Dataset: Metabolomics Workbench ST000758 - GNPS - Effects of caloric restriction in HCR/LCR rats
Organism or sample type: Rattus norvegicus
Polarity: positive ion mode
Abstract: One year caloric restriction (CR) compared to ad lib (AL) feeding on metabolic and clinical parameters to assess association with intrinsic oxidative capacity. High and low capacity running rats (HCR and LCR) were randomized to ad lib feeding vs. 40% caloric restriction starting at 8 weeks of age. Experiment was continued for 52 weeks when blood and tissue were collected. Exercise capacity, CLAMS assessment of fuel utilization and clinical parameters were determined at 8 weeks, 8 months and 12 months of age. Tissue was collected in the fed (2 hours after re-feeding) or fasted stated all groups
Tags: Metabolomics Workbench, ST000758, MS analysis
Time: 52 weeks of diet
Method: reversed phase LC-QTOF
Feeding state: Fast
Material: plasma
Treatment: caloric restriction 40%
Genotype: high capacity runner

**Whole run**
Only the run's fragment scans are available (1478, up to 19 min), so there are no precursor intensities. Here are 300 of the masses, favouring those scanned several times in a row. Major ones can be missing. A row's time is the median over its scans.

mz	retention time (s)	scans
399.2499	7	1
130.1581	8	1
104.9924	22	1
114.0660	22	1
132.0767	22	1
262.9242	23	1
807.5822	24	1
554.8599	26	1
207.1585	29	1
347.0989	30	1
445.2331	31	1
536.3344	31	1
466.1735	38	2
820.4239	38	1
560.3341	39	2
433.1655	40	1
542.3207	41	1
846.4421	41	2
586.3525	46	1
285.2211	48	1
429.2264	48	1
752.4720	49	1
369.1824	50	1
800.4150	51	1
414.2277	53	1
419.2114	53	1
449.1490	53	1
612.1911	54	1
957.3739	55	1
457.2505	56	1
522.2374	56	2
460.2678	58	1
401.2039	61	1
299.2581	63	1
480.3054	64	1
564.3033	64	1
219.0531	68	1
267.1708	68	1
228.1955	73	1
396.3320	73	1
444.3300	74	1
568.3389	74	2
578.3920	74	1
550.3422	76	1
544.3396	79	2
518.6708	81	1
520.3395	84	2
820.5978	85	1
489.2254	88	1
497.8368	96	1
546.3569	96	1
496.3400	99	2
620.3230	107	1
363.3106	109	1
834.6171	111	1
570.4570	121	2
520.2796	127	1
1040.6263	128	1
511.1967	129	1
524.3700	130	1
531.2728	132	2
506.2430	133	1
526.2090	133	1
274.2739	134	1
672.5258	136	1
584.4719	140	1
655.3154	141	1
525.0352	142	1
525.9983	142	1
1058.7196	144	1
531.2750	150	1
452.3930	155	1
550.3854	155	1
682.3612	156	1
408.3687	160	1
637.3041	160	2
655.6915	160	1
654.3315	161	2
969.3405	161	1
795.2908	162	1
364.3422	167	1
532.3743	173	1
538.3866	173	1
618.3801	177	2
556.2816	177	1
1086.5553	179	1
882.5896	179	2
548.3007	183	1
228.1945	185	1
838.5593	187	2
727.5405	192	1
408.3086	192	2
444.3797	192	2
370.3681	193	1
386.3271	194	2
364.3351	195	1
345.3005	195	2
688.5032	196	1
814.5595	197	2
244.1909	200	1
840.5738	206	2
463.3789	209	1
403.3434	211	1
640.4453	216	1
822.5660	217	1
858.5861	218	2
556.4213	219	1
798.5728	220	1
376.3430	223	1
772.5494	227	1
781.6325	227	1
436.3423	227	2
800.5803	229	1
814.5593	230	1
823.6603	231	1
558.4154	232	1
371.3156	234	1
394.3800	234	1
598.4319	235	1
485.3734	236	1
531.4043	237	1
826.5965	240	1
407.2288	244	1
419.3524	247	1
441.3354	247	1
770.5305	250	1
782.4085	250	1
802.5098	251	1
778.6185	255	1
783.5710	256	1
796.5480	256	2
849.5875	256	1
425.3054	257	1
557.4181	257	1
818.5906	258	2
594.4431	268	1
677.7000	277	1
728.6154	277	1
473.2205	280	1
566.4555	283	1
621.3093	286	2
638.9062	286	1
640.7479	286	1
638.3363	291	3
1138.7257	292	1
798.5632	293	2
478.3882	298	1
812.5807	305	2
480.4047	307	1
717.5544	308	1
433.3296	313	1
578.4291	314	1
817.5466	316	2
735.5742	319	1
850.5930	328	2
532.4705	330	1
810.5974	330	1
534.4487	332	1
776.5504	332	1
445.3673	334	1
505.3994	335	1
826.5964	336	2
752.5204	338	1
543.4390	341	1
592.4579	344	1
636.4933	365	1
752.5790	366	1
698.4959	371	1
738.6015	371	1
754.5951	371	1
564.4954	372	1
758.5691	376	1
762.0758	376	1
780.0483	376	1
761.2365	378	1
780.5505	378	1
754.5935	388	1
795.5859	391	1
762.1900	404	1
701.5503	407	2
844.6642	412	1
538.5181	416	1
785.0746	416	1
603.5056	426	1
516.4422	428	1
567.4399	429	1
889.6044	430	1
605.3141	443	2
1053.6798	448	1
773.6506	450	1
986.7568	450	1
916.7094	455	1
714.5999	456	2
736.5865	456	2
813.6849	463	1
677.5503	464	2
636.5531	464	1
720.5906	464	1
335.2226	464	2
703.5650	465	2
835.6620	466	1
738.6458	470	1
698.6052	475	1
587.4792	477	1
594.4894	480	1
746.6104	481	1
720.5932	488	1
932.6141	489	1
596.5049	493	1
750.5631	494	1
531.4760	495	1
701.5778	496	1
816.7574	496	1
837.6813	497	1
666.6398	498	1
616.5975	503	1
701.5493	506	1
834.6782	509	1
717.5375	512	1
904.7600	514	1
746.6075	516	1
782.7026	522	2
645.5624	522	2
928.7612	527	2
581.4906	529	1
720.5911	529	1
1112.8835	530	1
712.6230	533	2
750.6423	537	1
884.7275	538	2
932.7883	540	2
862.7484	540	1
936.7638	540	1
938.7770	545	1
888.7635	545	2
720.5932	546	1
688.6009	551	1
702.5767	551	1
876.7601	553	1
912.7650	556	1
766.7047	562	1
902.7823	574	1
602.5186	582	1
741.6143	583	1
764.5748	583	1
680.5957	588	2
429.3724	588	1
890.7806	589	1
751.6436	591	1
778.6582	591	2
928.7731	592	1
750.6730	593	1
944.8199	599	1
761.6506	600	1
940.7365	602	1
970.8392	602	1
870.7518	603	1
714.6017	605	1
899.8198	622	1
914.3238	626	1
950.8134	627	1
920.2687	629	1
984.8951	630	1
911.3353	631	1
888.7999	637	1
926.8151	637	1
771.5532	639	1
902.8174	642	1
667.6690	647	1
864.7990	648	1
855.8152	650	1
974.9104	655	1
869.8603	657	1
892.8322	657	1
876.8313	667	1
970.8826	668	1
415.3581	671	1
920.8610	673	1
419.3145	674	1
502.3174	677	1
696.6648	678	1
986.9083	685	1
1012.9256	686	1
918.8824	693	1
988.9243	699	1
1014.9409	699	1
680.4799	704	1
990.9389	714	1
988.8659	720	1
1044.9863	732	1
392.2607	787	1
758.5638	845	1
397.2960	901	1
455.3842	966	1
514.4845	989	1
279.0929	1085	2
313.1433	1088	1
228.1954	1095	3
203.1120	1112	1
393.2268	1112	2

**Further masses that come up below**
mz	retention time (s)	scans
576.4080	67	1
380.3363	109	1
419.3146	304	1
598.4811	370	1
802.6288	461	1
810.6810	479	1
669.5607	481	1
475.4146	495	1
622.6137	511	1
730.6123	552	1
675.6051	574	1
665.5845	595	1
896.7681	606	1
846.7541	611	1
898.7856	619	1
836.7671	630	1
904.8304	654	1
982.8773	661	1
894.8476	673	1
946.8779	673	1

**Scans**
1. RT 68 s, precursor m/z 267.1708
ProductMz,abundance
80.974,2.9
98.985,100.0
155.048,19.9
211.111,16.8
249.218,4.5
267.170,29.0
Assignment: Best structure, with high confidence: Tributyl phosphate, CCCCOP(=O)(OCCCC)OCCCC (C12H27O4P, [M+H]+). Likely class: Organic phosphoric acids and derivatives.
Assigned peaks:
  m/z 267.170 C12H28O4P+ precursor
  m/z 211.111 C8H20O4P+ (piece *OP(=O)(OCCCC)OCCCC)
  m/z 155.048 C4H12O4P+
  m/z 98.985 H4O4P+
Chance of each structure for C12H27O4P [M+H]+:
  Tributyl phosphate, CCCCOP(=O)(OCCCC)OCCCC, p=92%
  none of these, p=8%

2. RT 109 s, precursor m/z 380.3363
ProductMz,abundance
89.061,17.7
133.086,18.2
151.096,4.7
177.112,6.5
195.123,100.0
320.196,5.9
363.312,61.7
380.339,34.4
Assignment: Likely 3,6,9,12-Tetraoxatetracosan-1-ol, CCCCCCCCCCCCOCCOCCOCCOCCO or a close isomer (C20H42O5, [M+NH4]+). Likely class: Organooxygen compounds.
Assigned peaks:
  m/z 380.339 C20H46NO5+ precursor
  m/z 363.312 C20H43O5+ (NH3 lost)
  m/z 195.123 C8H19O5+

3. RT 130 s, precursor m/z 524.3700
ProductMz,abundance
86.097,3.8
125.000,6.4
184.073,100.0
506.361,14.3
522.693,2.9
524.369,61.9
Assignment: C26H54NO7P, seen as [M+H]+: LPC 18:0. Class: lysophosphatidylcholine.
Assigned peaks:
  m/z 524.369 C26H55NO7P+ precursor
  m/z 506.361 C26H53NO6P+ (H2O lost)
  m/z 184.073 C5H15NO4P+
  m/z 86.097 C5H12N+

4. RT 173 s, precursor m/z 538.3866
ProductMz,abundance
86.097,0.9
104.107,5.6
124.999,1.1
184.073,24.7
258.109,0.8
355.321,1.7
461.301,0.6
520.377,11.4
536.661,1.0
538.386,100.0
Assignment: Lipid: LPC 19:0 (C27H56NO7P, [M+H]+).
Assigned peaks:
  m/z 538.386 C27H57NO7P+ precursor
  m/z 520.377 C27H55NO6P+ (H2O lost)
  m/z 355.321 C22H43O3+
  m/z 184.073 C5H15NO4P+
  m/z 124.999 C2H6O4P+
  m/z 104.107 C5H14NO+

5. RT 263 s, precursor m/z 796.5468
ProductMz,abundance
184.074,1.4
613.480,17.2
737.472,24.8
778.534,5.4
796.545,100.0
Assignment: Tentatively the lipid PC 34:2;O (C42H80NO9P, [M+Na]+). This ion alone may not settle the call.
Assigned peaks:
  m/z 796.545 C42H80NNaO9P+ precursor
  m/z 778.534 C42H78NNaO8P+ (H2O lost)
  m/z 737.472 C39H71NaO9P+ (C3H9N lost)

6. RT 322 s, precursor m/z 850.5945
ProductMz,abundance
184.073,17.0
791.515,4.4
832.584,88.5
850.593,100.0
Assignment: Probably PC 40:6;O, C48H84NO9P, as [M+H]+.
Assigned peaks:
  m/z 850.593 C48H85NO9P+ precursor
  m/z 832.584 C48H83NO8P+ (H2O lost)
  m/z 184.073 C5H15NO4P+

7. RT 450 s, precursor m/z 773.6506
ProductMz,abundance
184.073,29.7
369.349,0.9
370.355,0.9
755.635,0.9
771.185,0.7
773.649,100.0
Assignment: Fragments are those of a sphingomyelin. Mass fits SM 39:1;O2, C44H89N2O6P, as [M+H]+.
Assigned peaks:
  m/z 773.649 C44H90N2O6P+ precursor
  m/z 184.073 C5H15NO4P+

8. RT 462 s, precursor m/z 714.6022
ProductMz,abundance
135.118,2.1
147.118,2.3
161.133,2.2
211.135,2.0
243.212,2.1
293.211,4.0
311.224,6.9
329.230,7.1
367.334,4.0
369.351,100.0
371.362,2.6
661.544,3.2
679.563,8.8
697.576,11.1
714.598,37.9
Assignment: Tentatively the lipid CE 18:2;O3 (C45H76O5, [M+NH4]+).
Assigned peaks:
  m/z 714.598 C45H80NO5+ precursor
  m/z 697.576 C45H77O5+ (NH3 lost)
  m/z 369.351 C27H45+
  m/z 367.334 C27H43+
  m/z 311.224 C18H31O4+

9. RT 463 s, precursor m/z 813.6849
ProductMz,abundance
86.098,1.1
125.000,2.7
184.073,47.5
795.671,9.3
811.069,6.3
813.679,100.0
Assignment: sphingomyelin; SM 42:2;O2; C47H93N2O6P; [M+H]+.
Assigned peaks:
  m/z 813.679 C47H94N2O6P+ precursor
  m/z 795.671 C47H92N2O5P+ (H2O lost)
  m/z 184.073 C5H15NO4P+

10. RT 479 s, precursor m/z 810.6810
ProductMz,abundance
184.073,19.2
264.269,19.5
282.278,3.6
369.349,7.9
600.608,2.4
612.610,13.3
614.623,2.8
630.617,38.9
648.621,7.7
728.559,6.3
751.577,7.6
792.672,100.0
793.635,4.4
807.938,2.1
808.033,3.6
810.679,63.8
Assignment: Tentatively the lipid HexCer 42:2;O2 (C48H91NO8, [M+H]+).
Assigned peaks:
  m/z 810.679 C48H92NO8+ precursor
  m/z 792.672 C48H90NO7+ (H2O lost)
  m/z 630.617 C42H80NO2+
  m/z 612.610 C42H78NO+
  m/z 264.269 C18H34N+

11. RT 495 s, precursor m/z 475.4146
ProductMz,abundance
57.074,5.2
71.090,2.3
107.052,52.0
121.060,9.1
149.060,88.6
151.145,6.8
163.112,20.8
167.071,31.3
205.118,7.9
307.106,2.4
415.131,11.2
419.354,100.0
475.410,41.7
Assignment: Tentatively octadecyl 3-(3-tert-butyl-4-hydroxyphenyl)propanoate, CCCCCCCCCCCCCCCCCCOC(=O)CCc1ccc(O)c(C(C)(C)C)c1 or a related isomer (C31H54O3, [M+H]+). Likely class: Fatty Acyls.
Assigned peaks:
  m/z 419.354 C27H47O3+ (C4H8 lost)
  m/z 167.071 C9H11O3+
  m/z 163.112 C11H15O+
  m/z 149.060 C9H9O2+

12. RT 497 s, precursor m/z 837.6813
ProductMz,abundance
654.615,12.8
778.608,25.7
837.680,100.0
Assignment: Lipid SM 42:1;O2 (C47H95N2O6P, [M+Na]+); chains and positions are not fixed.
Assigned peaks:
  m/z 837.680 C47H95N2NaO6P+ precursor
  m/z 778.608 C44H86NNaO6P+ (C3H9N lost)

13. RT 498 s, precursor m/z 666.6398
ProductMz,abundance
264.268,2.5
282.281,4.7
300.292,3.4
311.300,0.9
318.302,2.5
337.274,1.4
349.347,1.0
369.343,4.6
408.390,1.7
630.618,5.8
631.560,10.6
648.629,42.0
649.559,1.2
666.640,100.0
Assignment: Probably Cer 42:1;O3, C42H83NO4, as [M+H]+. This scan alone may not settle the call.
Assigned peaks:
  m/z 666.640 C42H84NO4+ precursor
  m/z 648.629 C42H82NO3+ (H2O lost)
  m/z 630.618 C42H80NO2+ (2 H2O lost)
  m/z 318.302 C18H40NO3+
  m/z 300.292 C18H38NO2+
  m/z 282.281 C18H36NO+
  m/z 264.268 C18H34N+

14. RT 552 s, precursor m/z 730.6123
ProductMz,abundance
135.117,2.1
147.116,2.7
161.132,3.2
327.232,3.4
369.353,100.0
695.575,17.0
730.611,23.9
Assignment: Probably CE 22:6;O, C49H76O3, as [M+NH4]+.
Assigned peaks:
  m/z 730.611 C49H80NO3+ precursor
  m/z 695.575 C49H75O2+ (H2O + NH3 lost)
  m/z 369.353 C27H45+

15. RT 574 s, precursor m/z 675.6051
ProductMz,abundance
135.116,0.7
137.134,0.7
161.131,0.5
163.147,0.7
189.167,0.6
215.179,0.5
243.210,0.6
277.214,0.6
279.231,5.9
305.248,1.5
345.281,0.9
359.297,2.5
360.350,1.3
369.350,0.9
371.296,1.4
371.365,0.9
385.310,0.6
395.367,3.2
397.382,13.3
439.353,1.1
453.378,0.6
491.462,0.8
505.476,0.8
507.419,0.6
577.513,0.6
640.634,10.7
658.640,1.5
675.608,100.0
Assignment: Likely SE 29:1/18:3, CCC=CCC=CCC=CCCCCCCCC(=O)OC1CCC2(C)C(=CCC3C2CCC2(C)C(C(C)CCC(CC)C(C)C)CCC32)C1 or a close isomer (C47H78O2, [M+H]+).
Assigned peaks:
  m/z 675.608 C47H79O2+ precursor
  m/z 507.419 C35H55O2+
  m/z 505.476 C37H61+
  m/z 491.462 C36H59+
  m/z 397.382 C29H49+
  m/z 395.367 C29H47+
  m/z 385.310 C26H41O2+
  m/z 371.296 C25H39O2+
  m/z 369.350 C27H45+
  m/z 359.297 C24H39O2+
  m/z 345.281 C23H37O2+
  m/z 305.248 C20H33O2+
  m/z 279.231 C18H31O2+
  m/z 243.210 C18H27+
  m/z 215.179 C16H23+
  m/z 163.147 C12H19+
Chance of each structure for C47H78O2 [M+H]+:
  SE 29:1/18:3, CCC=CCC=CCC=CCCCCCCCC(=O)OC1CCC2(C)C(=CCC3C2CCC2(C)C(C(C)CCC(CC)C(C)C)CCC32)C1, p=23%
  CCCCCC=CCC=CCC=CCCCCC(=O)OC1CCC2(C)C(=CCC3C2CCC2(C)C(C(C)CCC(CC)C(C)C)CCC32)C1, p=15%
  none of these, p=62%

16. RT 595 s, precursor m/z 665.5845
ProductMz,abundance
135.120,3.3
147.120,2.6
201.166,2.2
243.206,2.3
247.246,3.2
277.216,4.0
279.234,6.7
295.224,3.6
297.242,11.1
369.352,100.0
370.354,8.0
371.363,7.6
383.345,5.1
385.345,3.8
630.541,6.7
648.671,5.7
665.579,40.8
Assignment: Lipid CE 18:2;O (C45H76O3, [M+H]+); chains and positions are not fixed.
Assigned peaks:
  m/z 369.352 C27H45+
  m/z 297.242 C18H33O3+
  m/z 279.234 C18H31O2+

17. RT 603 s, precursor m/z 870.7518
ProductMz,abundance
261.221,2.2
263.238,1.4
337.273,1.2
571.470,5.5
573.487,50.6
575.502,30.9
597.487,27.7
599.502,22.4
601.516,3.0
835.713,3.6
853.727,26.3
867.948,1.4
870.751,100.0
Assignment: [M+NH4]+ of TG 52:5, C55H96O6 (rule-based lipid annotation). Only the total of carbons and double bonds is known.
Assigned peaks:
  m/z 870.751 C55H100NO6+ precursor
  m/z 853.727 C55H97O6+ (NH3 lost)
  m/z 601.516 C39H69O4+
  m/z 599.502 C39H67O4+
  m/z 597.487 C39H65O4+
  m/z 575.502 C37H67O4+
  m/z 573.487 C37H65O4+
  m/z 571.470 C37H63O4+
  m/z 261.221 C18H29O+

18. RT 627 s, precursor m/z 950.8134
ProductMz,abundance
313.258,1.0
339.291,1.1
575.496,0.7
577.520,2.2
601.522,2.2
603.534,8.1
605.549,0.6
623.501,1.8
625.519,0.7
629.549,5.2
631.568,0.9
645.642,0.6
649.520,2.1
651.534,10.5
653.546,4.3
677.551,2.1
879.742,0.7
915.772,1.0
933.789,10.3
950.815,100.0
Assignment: triacylglycerol; TG 58:7; C61H104O6; [M+NH4]+.
Assigned peaks:
  m/z 950.815 C61H108NO6+ precursor
  m/z 933.789 C61H105O6+ (NH3 lost)
  m/z 879.742 C57H99O6+ (C4H9N lost)
  m/z 677.551 C45H73O4+
  m/z 651.534 C43H71O4+
  m/z 649.520 C43H69O4+
  m/z 631.568 C41H75O4+
  m/z 629.549 C41H73O4+
  m/z 625.519 C41H69O4+
  m/z 623.501 C41H67O4+
  m/z 605.549 C39H73O4+
  m/z 603.534 C39H71O4+
  m/z 601.522 C39H69O4+
  m/z 577.520 C37H69O4+
  m/z 339.291 C21H39O3+

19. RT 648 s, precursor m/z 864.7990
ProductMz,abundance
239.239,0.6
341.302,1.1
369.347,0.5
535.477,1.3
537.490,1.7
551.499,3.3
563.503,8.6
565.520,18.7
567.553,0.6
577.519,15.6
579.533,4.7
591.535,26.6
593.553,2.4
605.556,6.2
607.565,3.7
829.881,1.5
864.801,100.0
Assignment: [M+NH4]+ of TG 51:1, C54H102O6 (rule-based lipid annotation).
Assigned peaks:
  m/z 864.801 C54H106NO6+ precursor
  m/z 607.565 C39H75O4+
  m/z 605.556 C39H73O4+
  m/z 593.553 C38H73O4+
  m/z 591.535 C38H71O4+
  m/z 579.533 C37H71O4+
  m/z 577.519 C37H69O4+
  m/z 565.520 C36H69O4+
  m/z 563.503 C36H67O4+
  m/z 537.490 C34H65O4+

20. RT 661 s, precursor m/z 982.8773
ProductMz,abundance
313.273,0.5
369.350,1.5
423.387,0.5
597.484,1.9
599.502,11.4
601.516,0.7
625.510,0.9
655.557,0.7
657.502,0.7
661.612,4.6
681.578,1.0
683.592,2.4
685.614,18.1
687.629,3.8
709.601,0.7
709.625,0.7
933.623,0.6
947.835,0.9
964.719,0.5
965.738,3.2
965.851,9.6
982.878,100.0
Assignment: [M+NH4]+ of TG 60:5, C63H112O6 (rule-based lipid annotation).
Assigned peaks:
  m/z 982.878 C63H116NO6+ precursor
  m/z 965.851 C63H113O6+ (NH3 lost)
  m/z 687.629 C45H83O4+
  m/z 685.614 C45H81O4+
  m/z 681.578 C45H77O4+
  m/z 661.612 C43H81O4+
  m/z 599.502 C39H67O4+

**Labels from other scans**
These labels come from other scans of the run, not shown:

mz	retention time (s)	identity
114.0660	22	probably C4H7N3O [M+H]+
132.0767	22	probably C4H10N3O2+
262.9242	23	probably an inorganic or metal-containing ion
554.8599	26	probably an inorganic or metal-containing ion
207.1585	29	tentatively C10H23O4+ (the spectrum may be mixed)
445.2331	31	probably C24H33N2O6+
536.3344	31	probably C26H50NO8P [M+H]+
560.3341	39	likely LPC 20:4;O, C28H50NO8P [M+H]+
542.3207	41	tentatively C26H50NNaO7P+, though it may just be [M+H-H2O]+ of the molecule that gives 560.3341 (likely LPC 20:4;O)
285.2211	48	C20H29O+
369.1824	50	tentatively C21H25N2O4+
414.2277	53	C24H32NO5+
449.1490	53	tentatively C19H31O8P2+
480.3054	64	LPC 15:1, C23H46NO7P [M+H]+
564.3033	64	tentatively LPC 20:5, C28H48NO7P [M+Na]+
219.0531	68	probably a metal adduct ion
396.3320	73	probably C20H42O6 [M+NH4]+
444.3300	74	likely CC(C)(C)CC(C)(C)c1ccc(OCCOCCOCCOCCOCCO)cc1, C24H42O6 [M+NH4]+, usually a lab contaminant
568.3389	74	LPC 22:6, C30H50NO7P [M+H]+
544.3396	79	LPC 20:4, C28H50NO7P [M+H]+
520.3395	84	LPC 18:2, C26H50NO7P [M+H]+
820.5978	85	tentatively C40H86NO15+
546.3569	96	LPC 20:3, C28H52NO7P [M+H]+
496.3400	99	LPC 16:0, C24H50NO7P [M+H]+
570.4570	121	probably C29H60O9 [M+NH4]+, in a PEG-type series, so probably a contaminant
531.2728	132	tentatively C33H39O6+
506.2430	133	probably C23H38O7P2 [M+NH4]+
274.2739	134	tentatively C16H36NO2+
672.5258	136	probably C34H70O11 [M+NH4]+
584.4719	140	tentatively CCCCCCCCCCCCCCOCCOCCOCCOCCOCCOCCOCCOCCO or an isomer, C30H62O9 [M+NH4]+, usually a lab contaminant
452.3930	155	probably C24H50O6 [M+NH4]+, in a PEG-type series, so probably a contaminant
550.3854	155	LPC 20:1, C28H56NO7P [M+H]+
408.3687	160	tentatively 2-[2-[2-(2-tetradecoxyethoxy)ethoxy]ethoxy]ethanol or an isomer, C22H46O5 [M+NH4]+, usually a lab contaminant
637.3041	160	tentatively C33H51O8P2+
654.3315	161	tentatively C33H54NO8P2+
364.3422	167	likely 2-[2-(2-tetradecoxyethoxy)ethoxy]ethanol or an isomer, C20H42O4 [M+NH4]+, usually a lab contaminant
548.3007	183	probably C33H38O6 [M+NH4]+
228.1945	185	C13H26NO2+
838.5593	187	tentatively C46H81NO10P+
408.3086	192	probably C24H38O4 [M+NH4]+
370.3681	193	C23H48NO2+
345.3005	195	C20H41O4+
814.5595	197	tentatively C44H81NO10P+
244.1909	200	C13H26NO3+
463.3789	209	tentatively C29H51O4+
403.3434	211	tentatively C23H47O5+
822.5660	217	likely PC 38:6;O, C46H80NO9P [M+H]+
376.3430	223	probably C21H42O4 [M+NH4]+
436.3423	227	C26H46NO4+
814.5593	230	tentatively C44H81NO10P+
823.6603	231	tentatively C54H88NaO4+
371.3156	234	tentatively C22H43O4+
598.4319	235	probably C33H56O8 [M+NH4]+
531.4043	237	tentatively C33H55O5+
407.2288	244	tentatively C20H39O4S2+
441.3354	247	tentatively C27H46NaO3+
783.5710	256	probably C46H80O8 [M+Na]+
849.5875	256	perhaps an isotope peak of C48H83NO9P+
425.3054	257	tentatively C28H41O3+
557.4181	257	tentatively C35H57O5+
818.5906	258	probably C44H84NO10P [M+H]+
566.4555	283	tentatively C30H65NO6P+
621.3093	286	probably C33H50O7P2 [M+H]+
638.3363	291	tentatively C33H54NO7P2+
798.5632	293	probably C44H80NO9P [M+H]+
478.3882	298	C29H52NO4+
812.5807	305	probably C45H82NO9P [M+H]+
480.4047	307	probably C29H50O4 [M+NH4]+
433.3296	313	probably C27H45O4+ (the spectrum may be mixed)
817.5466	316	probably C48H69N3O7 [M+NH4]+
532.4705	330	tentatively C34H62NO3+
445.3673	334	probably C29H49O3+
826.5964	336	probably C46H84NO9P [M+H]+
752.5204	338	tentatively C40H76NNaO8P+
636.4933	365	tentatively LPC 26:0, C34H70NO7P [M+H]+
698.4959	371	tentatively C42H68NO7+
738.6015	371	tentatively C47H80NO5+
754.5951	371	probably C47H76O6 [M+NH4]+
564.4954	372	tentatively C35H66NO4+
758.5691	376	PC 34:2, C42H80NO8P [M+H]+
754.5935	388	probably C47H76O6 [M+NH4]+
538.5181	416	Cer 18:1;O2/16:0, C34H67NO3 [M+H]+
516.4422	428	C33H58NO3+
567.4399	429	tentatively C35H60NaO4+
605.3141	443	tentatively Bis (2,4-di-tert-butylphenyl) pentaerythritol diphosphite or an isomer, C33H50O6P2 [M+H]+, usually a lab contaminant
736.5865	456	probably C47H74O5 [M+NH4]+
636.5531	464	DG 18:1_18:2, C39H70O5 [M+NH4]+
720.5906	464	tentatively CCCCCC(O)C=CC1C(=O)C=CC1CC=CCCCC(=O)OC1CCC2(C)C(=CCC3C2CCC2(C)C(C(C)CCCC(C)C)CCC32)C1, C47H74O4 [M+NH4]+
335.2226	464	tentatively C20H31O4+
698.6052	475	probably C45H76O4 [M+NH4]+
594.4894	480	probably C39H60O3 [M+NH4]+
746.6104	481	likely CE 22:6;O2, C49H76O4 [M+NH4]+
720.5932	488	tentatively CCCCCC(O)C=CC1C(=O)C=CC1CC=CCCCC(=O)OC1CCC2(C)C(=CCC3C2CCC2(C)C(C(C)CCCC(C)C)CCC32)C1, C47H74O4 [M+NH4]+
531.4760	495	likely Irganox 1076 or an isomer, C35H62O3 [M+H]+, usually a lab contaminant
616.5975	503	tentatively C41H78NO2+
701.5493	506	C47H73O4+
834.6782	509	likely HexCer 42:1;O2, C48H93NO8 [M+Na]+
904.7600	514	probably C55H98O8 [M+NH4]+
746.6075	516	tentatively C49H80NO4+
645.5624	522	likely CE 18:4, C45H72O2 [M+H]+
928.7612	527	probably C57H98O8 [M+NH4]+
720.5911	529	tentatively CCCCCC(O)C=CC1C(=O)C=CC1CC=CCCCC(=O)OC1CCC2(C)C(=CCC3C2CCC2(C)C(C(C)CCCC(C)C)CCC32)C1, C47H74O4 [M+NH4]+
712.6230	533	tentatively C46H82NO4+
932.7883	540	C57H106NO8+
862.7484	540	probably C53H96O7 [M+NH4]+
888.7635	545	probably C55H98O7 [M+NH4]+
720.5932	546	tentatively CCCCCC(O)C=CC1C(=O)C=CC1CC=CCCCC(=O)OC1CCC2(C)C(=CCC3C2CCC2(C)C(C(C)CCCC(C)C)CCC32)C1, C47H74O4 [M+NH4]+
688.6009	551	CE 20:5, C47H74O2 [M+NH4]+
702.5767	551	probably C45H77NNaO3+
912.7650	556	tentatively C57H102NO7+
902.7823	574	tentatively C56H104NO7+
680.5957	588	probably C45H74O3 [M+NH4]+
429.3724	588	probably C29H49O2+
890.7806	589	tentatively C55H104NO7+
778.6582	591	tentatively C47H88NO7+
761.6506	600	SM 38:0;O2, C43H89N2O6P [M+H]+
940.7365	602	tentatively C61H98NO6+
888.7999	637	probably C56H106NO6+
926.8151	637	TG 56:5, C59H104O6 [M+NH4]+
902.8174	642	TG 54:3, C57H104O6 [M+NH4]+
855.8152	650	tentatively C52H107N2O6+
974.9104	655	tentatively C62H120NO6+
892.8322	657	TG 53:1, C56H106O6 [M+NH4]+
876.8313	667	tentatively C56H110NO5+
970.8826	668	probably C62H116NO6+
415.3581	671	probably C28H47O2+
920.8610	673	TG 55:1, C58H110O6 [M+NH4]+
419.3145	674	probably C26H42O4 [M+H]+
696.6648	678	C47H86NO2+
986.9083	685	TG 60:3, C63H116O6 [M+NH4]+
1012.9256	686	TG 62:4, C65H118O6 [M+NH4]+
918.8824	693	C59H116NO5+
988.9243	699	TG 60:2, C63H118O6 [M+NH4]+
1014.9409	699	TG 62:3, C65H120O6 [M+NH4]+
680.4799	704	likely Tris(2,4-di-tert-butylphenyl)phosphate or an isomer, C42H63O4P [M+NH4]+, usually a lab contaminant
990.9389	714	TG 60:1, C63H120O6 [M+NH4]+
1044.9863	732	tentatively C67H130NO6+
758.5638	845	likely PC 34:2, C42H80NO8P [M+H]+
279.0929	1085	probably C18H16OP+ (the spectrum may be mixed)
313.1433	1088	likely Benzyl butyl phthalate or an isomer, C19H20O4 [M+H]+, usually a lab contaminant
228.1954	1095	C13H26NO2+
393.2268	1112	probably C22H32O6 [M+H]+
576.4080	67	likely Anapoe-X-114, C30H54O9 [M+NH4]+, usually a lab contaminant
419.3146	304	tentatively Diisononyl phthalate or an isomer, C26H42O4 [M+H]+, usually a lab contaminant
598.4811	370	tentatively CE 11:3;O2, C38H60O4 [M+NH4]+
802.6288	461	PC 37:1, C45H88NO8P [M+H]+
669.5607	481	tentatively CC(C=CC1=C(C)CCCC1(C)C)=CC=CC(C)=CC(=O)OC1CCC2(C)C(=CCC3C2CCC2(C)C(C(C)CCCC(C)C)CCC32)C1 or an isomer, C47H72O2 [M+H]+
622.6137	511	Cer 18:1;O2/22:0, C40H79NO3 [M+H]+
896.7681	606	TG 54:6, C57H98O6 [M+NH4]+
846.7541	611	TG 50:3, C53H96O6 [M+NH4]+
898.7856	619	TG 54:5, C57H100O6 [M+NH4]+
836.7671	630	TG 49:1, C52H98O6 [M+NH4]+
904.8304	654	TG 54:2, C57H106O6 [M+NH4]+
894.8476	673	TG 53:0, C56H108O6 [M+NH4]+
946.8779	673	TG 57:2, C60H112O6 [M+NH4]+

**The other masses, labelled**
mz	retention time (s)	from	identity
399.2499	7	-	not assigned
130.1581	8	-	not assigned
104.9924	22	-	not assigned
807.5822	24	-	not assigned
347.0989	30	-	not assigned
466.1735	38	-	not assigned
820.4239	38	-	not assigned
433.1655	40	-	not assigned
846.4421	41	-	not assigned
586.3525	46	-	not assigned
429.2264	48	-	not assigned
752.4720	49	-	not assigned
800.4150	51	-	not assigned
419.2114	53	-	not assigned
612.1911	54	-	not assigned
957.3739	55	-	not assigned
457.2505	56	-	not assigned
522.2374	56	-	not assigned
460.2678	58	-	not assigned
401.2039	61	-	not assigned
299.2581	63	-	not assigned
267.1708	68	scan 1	Tributyl phosphate, C12H27O4P [M+H]+, usually a lab contaminant
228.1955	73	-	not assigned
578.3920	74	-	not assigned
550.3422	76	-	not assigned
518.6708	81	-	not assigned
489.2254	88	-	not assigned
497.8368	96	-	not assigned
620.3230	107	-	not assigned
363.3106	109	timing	probably [M+H]+ of the molecule that gives 380.3363 (likely 3,6,9,12-Tetraoxatetracosan-1-ol or an isomer), usually a lab contaminant
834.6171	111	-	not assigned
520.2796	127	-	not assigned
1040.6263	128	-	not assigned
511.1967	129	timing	probably [M+Na]+ of the molecule that gives 506.2430 (C23H38O7P2)
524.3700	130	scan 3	putatively LPC 18:0, C26H54NO7P [M+H]+
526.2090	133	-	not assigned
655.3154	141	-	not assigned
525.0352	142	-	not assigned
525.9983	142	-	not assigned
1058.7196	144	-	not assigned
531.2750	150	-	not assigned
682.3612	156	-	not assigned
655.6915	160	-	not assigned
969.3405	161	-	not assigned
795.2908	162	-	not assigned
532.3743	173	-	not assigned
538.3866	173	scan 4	LPC 19:0, C27H56NO7P [M+H]+
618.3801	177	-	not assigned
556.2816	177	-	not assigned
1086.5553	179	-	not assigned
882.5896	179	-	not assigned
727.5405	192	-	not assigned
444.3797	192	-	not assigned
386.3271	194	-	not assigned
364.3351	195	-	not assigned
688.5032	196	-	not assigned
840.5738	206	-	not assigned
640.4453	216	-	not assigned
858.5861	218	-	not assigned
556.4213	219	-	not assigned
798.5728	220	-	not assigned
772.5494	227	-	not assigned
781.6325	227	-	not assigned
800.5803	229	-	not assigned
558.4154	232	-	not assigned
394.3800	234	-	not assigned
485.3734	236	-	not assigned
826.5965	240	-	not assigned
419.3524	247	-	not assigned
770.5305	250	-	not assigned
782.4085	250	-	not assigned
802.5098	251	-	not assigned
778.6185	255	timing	probably [M+NH4]+ of the molecule that gives 783.5710 (C46H80O8)
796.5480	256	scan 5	tentatively PC 34:2;O, C42H80NO9P [M+Na]+
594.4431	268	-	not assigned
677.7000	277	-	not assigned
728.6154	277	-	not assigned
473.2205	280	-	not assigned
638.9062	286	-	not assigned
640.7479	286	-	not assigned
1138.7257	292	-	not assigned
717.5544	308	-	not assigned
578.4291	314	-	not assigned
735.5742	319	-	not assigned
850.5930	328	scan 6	likely PC 40:6;O, C48H84NO9P [M+H]+
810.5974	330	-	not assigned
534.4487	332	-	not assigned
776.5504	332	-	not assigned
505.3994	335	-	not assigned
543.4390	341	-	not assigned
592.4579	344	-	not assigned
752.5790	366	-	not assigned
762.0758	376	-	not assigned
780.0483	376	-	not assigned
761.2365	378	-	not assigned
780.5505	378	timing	probably [M+Na]+ of the molecule that gives 758.5691 (PC 34:2)
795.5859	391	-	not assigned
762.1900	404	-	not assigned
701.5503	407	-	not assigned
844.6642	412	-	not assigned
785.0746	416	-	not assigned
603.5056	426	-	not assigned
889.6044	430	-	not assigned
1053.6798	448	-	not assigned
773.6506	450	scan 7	SM 39:1;O2, C44H89N2O6P [M+H]+
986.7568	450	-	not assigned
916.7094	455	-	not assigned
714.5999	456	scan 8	tentatively CE 18:2;O3, C45H76O5 [M+NH4]+
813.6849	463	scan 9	SM 42:2;O2, C47H93N2O6P [M+H]+
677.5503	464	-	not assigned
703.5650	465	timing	probably [M+H]+ of the molecule that gives 720.5906 (C47H74O4)
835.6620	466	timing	probably [M+Na]+ of the molecule that gives 813.6849 (SM 42:2;O2)
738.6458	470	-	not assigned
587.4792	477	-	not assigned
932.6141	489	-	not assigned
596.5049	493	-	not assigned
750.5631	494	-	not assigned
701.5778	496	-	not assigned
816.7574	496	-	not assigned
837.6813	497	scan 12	SM 42:1;O2, C47H95N2O6P [M+Na]+
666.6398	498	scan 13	likely Cer 42:1;O3, C42H83NO4 [M+H]+
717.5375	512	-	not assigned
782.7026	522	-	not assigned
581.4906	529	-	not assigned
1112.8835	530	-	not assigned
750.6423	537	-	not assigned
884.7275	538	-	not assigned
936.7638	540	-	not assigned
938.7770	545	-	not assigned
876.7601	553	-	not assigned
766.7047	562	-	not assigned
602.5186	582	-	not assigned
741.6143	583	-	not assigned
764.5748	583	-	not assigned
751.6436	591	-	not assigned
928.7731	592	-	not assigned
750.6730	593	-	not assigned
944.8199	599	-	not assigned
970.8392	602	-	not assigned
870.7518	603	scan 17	TG 52:5, C55H96O6 [M+NH4]+
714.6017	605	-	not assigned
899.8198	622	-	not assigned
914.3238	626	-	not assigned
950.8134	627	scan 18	TG 58:7, C61H104O6 [M+NH4]+
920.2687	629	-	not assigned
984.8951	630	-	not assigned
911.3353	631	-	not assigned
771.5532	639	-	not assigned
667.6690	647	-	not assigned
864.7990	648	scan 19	TG 51:1, C54H102O6 [M+NH4]+
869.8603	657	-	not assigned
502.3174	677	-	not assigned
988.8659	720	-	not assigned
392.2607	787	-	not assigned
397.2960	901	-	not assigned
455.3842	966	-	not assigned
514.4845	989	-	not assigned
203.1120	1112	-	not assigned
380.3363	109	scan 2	likely 3,6,9,12-Tetraoxatetracosan-1-ol or an isomer, C20H42O5 [M+NH4]+, usually a lab contaminant
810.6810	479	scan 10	tentatively HexCer 42:2;O2, C48H91NO8 [M+H]+
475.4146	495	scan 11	tentatively octadecyl 3-(3-tert-butyl-4-hydroxyphenyl)propanoate or an isomer, C31H54O3 [M+H]+, usually a lab contaminant
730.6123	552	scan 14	likely CE 22:6;O, C49H76O3 [M+NH4]+
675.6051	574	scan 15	likely SE 29:1/18:3 or an isomer, C47H78O2 [M+H]+
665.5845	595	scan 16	CE 18:2;O, C45H76O3 [M+H]+
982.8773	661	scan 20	TG 60:5, C63H112O6 [M+NH4]+

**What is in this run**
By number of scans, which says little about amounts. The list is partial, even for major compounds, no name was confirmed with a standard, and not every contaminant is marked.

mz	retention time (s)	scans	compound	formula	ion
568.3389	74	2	LPC 22:6	C30H50NO7P	[M+H]+
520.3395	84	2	LPC 18:2	C26H50NO7P	[M+H]+
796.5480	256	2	tentatively PC 34:2;O	C42H80NO9P	[M+Na]+
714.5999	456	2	tentatively CE 18:2;O3	C45H76O5	[M+NH4]+
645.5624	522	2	likely CE 18:4	C45H72O2	[M+H]+
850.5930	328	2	likely PC 40:6;O	C48H84NO9P	[M+H]+
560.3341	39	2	likely LPC 20:4;O	C28H50NO8P	[M+H]+
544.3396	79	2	LPC 20:4	C28H50NO7P	[M+H]+
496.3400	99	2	LPC 16:0	C24H50NO7P	[M+H]+
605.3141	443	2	tentatively Bis (2,4-di-tert-butylphenyl) pentaerythritol diphosphite or an isomer, usually a lab contaminant	C33H50O6P2	[M+H]+
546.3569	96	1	LPC 20:3	C28H52NO7P	[M+H]+
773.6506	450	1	SM 39:1;O2	C44H89N2O6P	[M+H]+
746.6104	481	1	likely CE 22:6;O2	C49H76O4	[M+NH4]+
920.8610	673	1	TG 55:1	C58H110O6	[M+NH4]+
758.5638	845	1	likely PC 34:2	C42H80NO8P	[M+H]+
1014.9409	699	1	TG 62:3	C65H120O6	[M+NH4]+
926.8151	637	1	TG 56:5	C59H104O6	[M+NH4]+
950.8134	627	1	TG 58:7	C61H104O6	[M+NH4]+
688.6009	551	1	CE 20:5	C47H74O2	[M+NH4]+
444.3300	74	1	likely CC(C)(C)CC(C)(C)c1ccc(OCCOCCOCCOCCOCCO)cc1, usually a lab contaminant	C24H42O6	[M+NH4]+
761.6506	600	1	SM 38:0;O2	C43H89N2O6P	[M+H]+
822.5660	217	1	likely PC 38:6;O	C46H80NO9P	[M+H]+
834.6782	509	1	likely HexCer 42:1;O2	C48H93NO8	[M+Na]+
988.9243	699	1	TG 60:2	C63H118O6	[M+NH4]+
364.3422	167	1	likely 2-[2-(2-tetradecoxyethoxy)ethoxy]ethanol or an isomer, usually a lab contaminant	C20H42O4	[M+NH4]+
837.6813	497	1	SM 42:1;O2	C47H95N2O6P	[M+Na]+
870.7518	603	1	TG 52:5	C55H96O6	[M+NH4]+
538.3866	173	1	LPC 19:0	C27H56NO7P	[M+H]+
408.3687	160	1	tentatively 2-[2-[2-(2-tetradecoxyethoxy)ethoxy]ethoxy]ethanol or an isomer, usually a lab contaminant	C22H46O5	[M+NH4]+
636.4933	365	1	tentatively LPC 26:0	C34H70NO7P	[M+H]+
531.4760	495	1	likely Irganox 1076 or an isomer, usually a lab contaminant	C35H62O3	[M+H]+
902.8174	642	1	TG 54:3	C57H104O6	[M+NH4]+
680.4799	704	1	likely Tris(2,4-di-tert-butylphenyl)phosphate or an isomer, usually a lab contaminant	C42H63O4P	[M+NH4]+
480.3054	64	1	LPC 15:1	C23H46NO7P	[M+H]+
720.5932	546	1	tentatively CCCCCC(O)C=CC1C(=O)C=CC1CC=CCCCC(=O)OC1CCC2(C)C(=CCC3C2CCC2(C)C(C(C)CCCC(C)C)CCC32)C1	C47H74O4	[M+NH4]+
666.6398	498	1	likely Cer 42:1;O3	C42H83NO4	[M+H]+
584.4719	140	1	tentatively CCCCCCCCCCCCCCOCCOCCOCCOCCOCCOCCOCCOCCO or an isomer, usually a lab contaminant	C30H62O9	[M+NH4]+
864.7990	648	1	TG 51:1	C54H102O6	[M+NH4]+
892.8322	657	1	TG 53:1	C56H106O6	[M+NH4]+
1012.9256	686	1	TG 62:4	C65H118O6	[M+NH4]+
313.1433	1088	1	likely Benzyl butyl phthalate or an isomer, usually a lab contaminant	C19H20O4	[M+H]+
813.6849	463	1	SM 42:2;O2	C47H93N2O6P	[M+H]+
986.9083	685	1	TG 60:3	C63H116O6	[M+NH4]+
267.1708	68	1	Tributyl phosphate, usually a lab contaminant	C12H27O4P	[M+H]+
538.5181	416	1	Cer 18:1;O2/16:0	C34H67NO3	[M+H]+
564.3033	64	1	tentatively LPC 20:5	C28H48NO7P	[M+Na]+
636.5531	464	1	DG 18:1_18:2	C39H70O5	[M+NH4]+
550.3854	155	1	LPC 20:1	C28H56NO7P	[M+H]+
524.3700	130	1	putatively LPC 18:0	C26H54NO7P	[M+H]+
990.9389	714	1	TG 60:1	C63H120O6	[M+NH4]+
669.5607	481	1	tentatively CC(C=CC1=C(C)CCCC1(C)C)=CC=CC(C)=CC(=O)OC1CCC2(C)C(=CCC3C2CCC2(C)C(C(C)CCCC(C)C)CCC32)C1 or an isomer	C47H72O2	[M+H]+
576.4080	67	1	likely Anapoe-X-114, usually a lab contaminant	C30H54O9	[M+NH4]+
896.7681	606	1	TG 54:6	C57H98O6	[M+NH4]+
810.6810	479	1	tentatively HexCer 42:2;O2	C48H91NO8	[M+H]+
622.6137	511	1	Cer 18:1;O2/22:0	C40H79NO3	[M+H]+
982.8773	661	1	TG 60:5	C63H112O6	[M+NH4]+
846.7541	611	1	TG 50:3	C53H96O6	[M+NH4]+
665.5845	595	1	CE 18:2;O	C45H76O3	[M+H]+
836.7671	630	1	TG 49:1	C52H98O6	[M+NH4]+
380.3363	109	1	likely 3,6,9,12-Tetraoxatetracosan-1-ol or an isomer, usually a lab contaminant	C20H42O5	[M+NH4]+
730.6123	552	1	likely CE 22:6;O	C49H76O3	[M+NH4]+
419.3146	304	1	tentatively Diisononyl phthalate or an isomer, usually a lab contaminant	C26H42O4	[M+H]+
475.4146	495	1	tentatively octadecyl 3-(3-tert-butyl-4-hydroxyphenyl)propanoate or an isomer, usually a lab contaminant	C31H54O3	[M+H]+
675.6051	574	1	likely SE 29:1/18:3 or an isomer	C47H78O2	[M+H]+
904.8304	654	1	TG 54:2	C57H106O6	[M+NH4]+
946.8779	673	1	TG 57:2	C60H112O6	[M+NH4]+
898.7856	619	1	TG 54:5	C57H100O6	[M+NH4]+
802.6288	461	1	PC 37:1	C45H88NO8P	[M+H]+
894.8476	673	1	TG 53:0	C56H108O6	[M+NH4]+
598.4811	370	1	tentatively CE 11:3;O2	C38H60O4	[M+NH4]+